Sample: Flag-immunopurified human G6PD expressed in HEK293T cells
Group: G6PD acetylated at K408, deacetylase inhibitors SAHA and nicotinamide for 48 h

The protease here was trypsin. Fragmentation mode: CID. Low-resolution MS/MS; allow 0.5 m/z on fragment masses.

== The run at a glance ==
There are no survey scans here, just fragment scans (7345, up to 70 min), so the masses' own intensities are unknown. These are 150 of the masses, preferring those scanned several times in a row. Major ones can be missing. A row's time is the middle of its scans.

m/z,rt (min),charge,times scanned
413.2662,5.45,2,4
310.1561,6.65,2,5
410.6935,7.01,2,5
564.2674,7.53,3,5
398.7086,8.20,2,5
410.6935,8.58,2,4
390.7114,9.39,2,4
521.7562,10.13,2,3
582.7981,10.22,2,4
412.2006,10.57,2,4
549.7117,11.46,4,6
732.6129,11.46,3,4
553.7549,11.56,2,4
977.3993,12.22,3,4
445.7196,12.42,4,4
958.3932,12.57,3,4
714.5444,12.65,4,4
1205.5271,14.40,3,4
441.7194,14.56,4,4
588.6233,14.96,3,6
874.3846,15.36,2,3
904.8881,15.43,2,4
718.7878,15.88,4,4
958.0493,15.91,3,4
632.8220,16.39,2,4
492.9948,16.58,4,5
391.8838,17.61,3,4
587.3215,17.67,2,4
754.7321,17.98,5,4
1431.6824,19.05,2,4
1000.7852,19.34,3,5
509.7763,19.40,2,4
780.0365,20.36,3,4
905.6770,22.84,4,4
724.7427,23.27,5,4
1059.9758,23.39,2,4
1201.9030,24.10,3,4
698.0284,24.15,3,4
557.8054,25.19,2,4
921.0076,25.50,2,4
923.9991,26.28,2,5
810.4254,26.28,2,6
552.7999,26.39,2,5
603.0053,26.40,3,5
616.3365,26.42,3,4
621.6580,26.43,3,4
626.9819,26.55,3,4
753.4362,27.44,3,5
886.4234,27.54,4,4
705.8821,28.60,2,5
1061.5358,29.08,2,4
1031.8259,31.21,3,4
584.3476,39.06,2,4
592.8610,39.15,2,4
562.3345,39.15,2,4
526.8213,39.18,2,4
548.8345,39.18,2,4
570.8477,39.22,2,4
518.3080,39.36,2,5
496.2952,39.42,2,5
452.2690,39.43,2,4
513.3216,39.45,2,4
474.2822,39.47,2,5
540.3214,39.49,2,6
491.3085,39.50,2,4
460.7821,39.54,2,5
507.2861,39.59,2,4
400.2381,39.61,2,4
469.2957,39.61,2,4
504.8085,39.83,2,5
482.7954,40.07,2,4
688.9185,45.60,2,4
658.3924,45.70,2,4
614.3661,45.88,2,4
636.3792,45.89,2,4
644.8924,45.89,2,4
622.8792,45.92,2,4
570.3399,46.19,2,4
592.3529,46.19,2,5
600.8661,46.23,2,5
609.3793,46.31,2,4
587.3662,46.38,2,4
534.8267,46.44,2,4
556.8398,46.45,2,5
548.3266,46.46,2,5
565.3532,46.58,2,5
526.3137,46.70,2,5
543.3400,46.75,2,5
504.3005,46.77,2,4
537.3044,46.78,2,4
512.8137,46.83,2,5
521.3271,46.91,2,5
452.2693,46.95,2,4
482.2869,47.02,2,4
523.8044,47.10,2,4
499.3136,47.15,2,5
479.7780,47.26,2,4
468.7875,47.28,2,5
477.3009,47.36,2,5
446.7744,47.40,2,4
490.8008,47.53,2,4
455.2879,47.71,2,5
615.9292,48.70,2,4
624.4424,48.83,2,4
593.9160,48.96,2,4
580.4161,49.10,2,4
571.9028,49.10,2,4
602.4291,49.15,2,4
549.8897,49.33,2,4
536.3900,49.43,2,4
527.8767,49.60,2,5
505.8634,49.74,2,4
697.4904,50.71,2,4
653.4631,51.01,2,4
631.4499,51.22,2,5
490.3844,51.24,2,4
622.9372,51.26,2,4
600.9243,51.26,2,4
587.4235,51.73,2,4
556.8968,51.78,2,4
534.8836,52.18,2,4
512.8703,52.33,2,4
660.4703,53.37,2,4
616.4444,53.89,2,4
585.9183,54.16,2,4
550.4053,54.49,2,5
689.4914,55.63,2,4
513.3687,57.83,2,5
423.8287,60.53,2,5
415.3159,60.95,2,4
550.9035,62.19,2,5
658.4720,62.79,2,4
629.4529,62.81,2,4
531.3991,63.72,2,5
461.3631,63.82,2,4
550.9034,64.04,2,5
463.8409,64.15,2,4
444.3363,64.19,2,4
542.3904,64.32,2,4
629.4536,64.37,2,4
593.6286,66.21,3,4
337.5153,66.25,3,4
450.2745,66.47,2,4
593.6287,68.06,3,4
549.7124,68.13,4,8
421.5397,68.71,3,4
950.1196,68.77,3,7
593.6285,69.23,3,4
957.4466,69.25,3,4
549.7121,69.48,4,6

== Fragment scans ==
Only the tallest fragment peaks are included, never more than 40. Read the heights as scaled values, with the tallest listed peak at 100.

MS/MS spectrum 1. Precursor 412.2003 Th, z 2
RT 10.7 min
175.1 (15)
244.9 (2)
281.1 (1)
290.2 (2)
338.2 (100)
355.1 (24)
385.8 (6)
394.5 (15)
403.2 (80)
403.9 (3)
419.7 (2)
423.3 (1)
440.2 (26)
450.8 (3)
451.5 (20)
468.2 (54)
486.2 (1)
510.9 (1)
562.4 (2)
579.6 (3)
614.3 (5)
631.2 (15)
Candidate: EEGGLYR (fairly confident)
Protein: Protein misato homolog 1 (MSTO1, Q9BUK6)
Matched peaks: y1 175.1, y2 338.2, y3 451.5, b5 486.2, b4-H2O 355.1, b5-H2O 468.2, b6-H2O 631.2, parent-H2O^2 403.2

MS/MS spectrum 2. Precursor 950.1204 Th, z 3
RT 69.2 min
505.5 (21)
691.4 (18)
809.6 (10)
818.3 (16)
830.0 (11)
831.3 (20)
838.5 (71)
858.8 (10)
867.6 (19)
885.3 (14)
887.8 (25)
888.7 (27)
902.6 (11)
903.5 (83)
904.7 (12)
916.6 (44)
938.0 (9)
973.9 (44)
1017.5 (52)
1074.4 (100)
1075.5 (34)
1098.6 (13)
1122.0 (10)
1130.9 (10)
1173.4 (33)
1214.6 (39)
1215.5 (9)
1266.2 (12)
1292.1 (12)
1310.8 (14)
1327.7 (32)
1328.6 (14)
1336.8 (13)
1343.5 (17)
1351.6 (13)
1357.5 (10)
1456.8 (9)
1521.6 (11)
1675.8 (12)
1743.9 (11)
Candidate: C[+57.0215]ISEVQANNVVLGQYVGNPDGEGEATK (confident)
Protein: Glucose-6-phosphate 1-dehydrogenase (G6PD, P11413)
Matched peaks: y5 505.5, y7 691.4, y9 903.5, y10 1017.5, y11 1074.4, y12 1173.4, y13 1336.8, y15 1521.6, y16^2 818.3, y17^2 867.6, y22^2 1130.9, b8 902.6, b11 1214.6, b12 1327.7, b15 1675.8, b15^2 838.5, b16^2 887.8, b17^2 916.6, b26^2 1351.6, b10-NH3 1098.6, b12-NH3 1310.8, b25-H2O^2 1292.1, b8-NH3 or y9-H2O 885.3, y19^2 or b18^2 973.9, y9 M+1 904.7, y11 M+1 1075.5, b11 M+1 1215.5, b12 M+1 1328.6

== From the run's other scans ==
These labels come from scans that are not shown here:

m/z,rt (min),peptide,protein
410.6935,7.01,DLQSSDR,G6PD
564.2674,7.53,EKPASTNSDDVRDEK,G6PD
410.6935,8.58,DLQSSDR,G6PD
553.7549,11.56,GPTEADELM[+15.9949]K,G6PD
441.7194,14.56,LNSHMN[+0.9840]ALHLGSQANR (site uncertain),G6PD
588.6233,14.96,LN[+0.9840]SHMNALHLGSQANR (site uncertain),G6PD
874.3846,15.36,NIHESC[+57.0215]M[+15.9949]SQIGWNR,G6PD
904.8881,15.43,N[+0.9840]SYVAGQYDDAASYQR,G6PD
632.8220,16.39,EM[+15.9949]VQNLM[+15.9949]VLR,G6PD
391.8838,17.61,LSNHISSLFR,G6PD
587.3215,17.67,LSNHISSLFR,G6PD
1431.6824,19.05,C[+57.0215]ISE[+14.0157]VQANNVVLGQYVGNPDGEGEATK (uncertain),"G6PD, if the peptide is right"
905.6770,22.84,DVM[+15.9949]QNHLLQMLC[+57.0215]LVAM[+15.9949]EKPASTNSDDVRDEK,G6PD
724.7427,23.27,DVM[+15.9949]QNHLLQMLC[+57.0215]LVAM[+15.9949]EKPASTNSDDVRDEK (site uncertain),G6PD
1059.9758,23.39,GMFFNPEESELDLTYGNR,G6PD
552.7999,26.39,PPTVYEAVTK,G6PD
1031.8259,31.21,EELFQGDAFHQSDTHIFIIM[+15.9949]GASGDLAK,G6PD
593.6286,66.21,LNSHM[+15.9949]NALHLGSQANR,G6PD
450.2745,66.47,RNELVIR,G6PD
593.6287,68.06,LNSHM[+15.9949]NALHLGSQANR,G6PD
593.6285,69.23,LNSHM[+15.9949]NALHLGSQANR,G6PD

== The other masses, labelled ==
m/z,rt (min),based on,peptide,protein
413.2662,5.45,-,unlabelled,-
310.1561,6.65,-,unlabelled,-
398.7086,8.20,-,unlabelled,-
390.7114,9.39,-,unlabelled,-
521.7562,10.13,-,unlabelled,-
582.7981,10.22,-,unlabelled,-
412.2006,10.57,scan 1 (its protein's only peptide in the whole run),EEGGLYR,MSTO1 (rests on one peptide)
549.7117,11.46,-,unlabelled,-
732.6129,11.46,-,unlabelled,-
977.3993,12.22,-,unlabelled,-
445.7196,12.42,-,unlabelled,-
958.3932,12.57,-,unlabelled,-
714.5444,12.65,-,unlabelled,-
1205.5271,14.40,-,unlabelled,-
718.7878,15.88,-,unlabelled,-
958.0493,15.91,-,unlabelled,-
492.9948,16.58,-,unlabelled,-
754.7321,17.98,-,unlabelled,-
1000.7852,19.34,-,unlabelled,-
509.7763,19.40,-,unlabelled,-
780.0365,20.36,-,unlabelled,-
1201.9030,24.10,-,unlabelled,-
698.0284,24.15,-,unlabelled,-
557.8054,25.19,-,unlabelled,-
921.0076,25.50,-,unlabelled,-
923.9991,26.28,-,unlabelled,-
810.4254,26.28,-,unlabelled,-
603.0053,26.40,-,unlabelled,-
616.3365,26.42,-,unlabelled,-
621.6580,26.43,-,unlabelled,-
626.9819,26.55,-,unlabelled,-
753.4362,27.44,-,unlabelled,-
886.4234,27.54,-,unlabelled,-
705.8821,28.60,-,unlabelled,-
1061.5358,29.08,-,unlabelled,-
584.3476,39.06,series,"probably a PEG-type polymer or detergent, one of a series 44.026 Da apart in neutral mass",-
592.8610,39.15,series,"probably a PEG-type polymer or detergent, one of a series 44.026 Da apart in neutral mass",-
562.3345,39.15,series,"probably a PEG-type polymer or detergent, one of a series 44.026 Da apart in neutral mass",-
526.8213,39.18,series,"probably a PEG-type polymer or detergent, one of a series 44.026 Da apart in neutral mass",-
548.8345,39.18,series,"probably a PEG-type polymer or detergent, one of a series 44.026 Da apart in neutral mass",-
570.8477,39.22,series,"probably a PEG-type polymer or detergent, one of a series 44.026 Da apart in neutral mass",-
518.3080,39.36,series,"probably a PEG-type polymer or detergent, one of a series 44.026 Da apart in neutral mass",-
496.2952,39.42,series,"probably a PEG-type polymer or detergent, one of a series 44.026 Da apart in neutral mass",-
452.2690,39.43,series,"probably a PEG-type polymer or detergent, one of a series 44.026 Da apart in neutral mass",-
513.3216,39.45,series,"probably a PEG-type polymer or detergent, one of a series 44.026 Da apart in neutral mass",-
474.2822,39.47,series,"probably a PEG-type polymer or detergent, one of a series 44.026 Da apart in neutral mass",-
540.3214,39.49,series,"probably a PEG-type polymer or detergent, one of a series 44.026 Da apart in neutral mass",-
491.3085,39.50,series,"probably a PEG-type polymer or detergent, one of a series 44.026 Da apart in neutral mass",-
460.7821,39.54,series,"probably a PEG-type polymer or detergent, one of a series 44.026 Da apart in neutral mass",-
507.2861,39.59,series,"probably a PEG-type polymer or detergent, one of a series 44.026 Da apart in neutral mass",-
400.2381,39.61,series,"probably a PEG-type polymer or detergent, one of a series 44.026 Da apart in neutral mass",-
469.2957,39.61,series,"probably a PEG-type polymer or detergent, one of a series 44.026 Da apart in neutral mass",-
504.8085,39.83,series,"probably a PEG-type polymer or detergent, one of a series 44.026 Da apart in neutral mass",-
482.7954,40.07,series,"probably a PEG-type polymer or detergent, one of a series 44.026 Da apart in neutral mass",-
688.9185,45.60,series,"probably a PEG-type polymer or detergent, one of a series 44.026 Da apart in neutral mass",-
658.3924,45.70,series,"probably a PEG-type polymer or detergent, one of a series 44.026 Da apart in neutral mass",-
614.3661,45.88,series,"probably a PEG-type polymer or detergent, one of a series 44.026 Da apart in neutral mass",-
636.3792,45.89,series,"probably a PEG-type polymer or detergent, one of a series 44.026 Da apart in neutral mass",-
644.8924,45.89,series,"probably a PEG-type polymer or detergent, one of a series 44.026 Da apart in neutral mass",-
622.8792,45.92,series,"probably a PEG-type polymer or detergent, one of a series 44.026 Da apart in neutral mass",-
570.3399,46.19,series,"probably a PEG-type polymer or detergent, one of a series 44.026 Da apart in neutral mass",-
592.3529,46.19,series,"probably a PEG-type polymer or detergent, one of a series 44.026 Da apart in neutral mass",-
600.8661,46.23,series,"probably a PEG-type polymer or detergent, one of a series 44.026 Da apart in neutral mass",-
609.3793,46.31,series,"probably a PEG-type polymer or detergent, one of a series 44.026 Da apart in neutral mass",-
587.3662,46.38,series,"probably a PEG-type polymer or detergent, one of a series 44.026 Da apart in neutral mass",-
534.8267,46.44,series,"probably a PEG-type polymer or detergent, one of a series 44.026 Da apart in neutral mass",-
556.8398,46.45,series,"probably a PEG-type polymer or detergent, one of a series 44.026 Da apart in neutral mass",-
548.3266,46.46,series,"probably a PEG-type polymer or detergent, one of a series 44.026 Da apart in neutral mass",-
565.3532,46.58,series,"probably a PEG-type polymer or detergent, one of a series 44.026 Da apart in neutral mass",-
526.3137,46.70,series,"probably a PEG-type polymer or detergent, one of a series 44.026 Da apart in neutral mass",-
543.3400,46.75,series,"probably a PEG-type polymer or detergent, one of a series 44.026 Da apart in neutral mass",-
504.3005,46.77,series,"probably a PEG-type polymer or detergent, one of a series 44.026 Da apart in neutral mass",-
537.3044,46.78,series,"probably a PEG-type polymer or detergent, one of a series 44.026 Da apart in neutral mass",-
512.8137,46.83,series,"probably a PEG-type polymer or detergent, one of a series 44.026 Da apart in neutral mass",-
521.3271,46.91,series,"probably a PEG-type polymer or detergent, one of a series 44.026 Da apart in neutral mass",-
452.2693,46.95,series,"probably a PEG-type polymer or detergent, one of a series 44.026 Da apart in neutral mass",-
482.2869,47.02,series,"probably a PEG-type polymer or detergent, one of a series 44.026 Da apart in neutral mass",-
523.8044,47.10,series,"probably a PEG-type polymer or detergent, one of a series 44.026 Da apart in neutral mass",-
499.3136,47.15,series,"probably a PEG-type polymer or detergent, one of a series 44.026 Da apart in neutral mass",-
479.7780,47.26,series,"probably a PEG-type polymer or detergent, one of a series 44.026 Da apart in neutral mass",-
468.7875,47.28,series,"probably a PEG-type polymer or detergent, one of a series 44.026 Da apart in neutral mass",-
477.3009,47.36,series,"probably a PEG-type polymer or detergent, one of a series 44.026 Da apart in neutral mass",-
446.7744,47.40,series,"probably a PEG-type polymer or detergent, one of a series 44.026 Da apart in neutral mass",-
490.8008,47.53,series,"probably a PEG-type polymer or detergent, one of a series 44.026 Da apart in neutral mass",-
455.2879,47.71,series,"probably a PEG-type polymer or detergent, one of a series 44.026 Da apart in neutral mass",-
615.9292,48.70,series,"probably a PEG-type polymer or detergent, one of a series 44.026 Da apart in neutral mass",-
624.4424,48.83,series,"probably a PEG-type polymer or detergent, one of a series 44.026 Da apart in neutral mass",-
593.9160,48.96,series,"probably a PEG-type polymer or detergent, one of a series 44.026 Da apart in neutral mass",-
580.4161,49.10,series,"probably a PEG-type polymer or detergent, one of a series 44.026 Da apart in neutral mass",-
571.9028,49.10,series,"probably a PEG-type polymer or detergent, one of a series 44.026 Da apart in neutral mass",-
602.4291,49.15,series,"probably a PEG-type polymer or detergent, one of a series 44.026 Da apart in neutral mass",-
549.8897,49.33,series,"probably a PEG-type polymer or detergent, one of a series 44.026 Da apart in neutral mass",-
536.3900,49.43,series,"probably a PEG-type polymer or detergent, one of a series 44.026 Da apart in neutral mass",-
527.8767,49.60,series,"probably a PEG-type polymer or detergent, one of a series 44.026 Da apart in neutral mass",-
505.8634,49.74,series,"probably a PEG-type polymer or detergent, one of a series 44.026 Da apart in neutral mass",-
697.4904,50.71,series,"probably a PEG-type polymer or detergent, one of a series 44.026 Da apart in neutral mass",-
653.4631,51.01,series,"probably a PEG-type polymer or detergent, one of a series 44.026 Da apart in neutral mass",-
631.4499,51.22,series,"probably a PEG-type polymer or detergent, one of a series 44.026 Da apart in neutral mass",-
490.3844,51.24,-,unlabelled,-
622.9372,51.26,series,"probably a PEG-type polymer or detergent, one of a series 44.026 Da apart in neutral mass",-
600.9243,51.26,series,"probably a PEG-type polymer or detergent, one of a series 44.026 Da apart in neutral mass",-
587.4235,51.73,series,"probably a PEG-type polymer or detergent, one of a series 44.026 Da apart in neutral mass",-
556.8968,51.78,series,"probably a PEG-type polymer or detergent, one of a series 44.026 Da apart in neutral mass",-
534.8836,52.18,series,"probably a PEG-type polymer or detergent, one of a series 44.026 Da apart in neutral mass",-
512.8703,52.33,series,"probably a PEG-type polymer or detergent, one of a series 44.026 Da apart in neutral mass",-
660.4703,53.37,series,"probably a PEG-type polymer or detergent, one of a series 44.026 Da apart in neutral mass",-
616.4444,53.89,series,"probably a PEG-type polymer or detergent, one of a series 44.026 Da apart in neutral mass",-
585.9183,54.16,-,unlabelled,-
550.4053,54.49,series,"probably a PEG-type polymer or detergent, one of a series 44.026 Da apart in neutral mass",-
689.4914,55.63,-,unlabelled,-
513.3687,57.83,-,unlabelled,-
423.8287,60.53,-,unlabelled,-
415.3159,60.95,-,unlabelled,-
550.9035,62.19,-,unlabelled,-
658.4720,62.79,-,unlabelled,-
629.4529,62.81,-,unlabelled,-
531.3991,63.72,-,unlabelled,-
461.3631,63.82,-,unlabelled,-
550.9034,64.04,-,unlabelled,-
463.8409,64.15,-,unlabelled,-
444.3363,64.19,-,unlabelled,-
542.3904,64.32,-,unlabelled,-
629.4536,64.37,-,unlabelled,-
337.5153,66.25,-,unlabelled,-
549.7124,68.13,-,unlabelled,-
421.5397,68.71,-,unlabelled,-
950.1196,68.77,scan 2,C[+57.0215]ISEVQANNVVLGQYVGNPDGEGEATK,G6PD
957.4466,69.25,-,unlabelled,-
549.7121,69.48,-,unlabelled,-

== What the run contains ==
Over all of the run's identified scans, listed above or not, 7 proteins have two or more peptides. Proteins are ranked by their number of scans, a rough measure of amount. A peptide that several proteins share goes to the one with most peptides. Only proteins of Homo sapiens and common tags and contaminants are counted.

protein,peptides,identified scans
"Glucose-6-phosphate 1-dehydrogenase (G6PD, P11413)",98,1933
"Trypsin (P00761, Sus scrofa), a common contaminant",4,21
"Keratin, type II cytoskeletal 1 (KRT1, P04264), a common contaminant",10,11
"Keratin, type I cytoskeletal 9 (KRT9, P35527), a common contaminant",3,5
"Keratin, type I cytoskeletal 10 (KRT10, P13645), a common contaminant",3,3
"Keratin, type II cytoskeletal 2 epidermal (KRT2, P35908), a common contaminant",2,3
"Methylglutaconyl-CoA hydratase, mitochondrial (AUH, Q13825)",2,2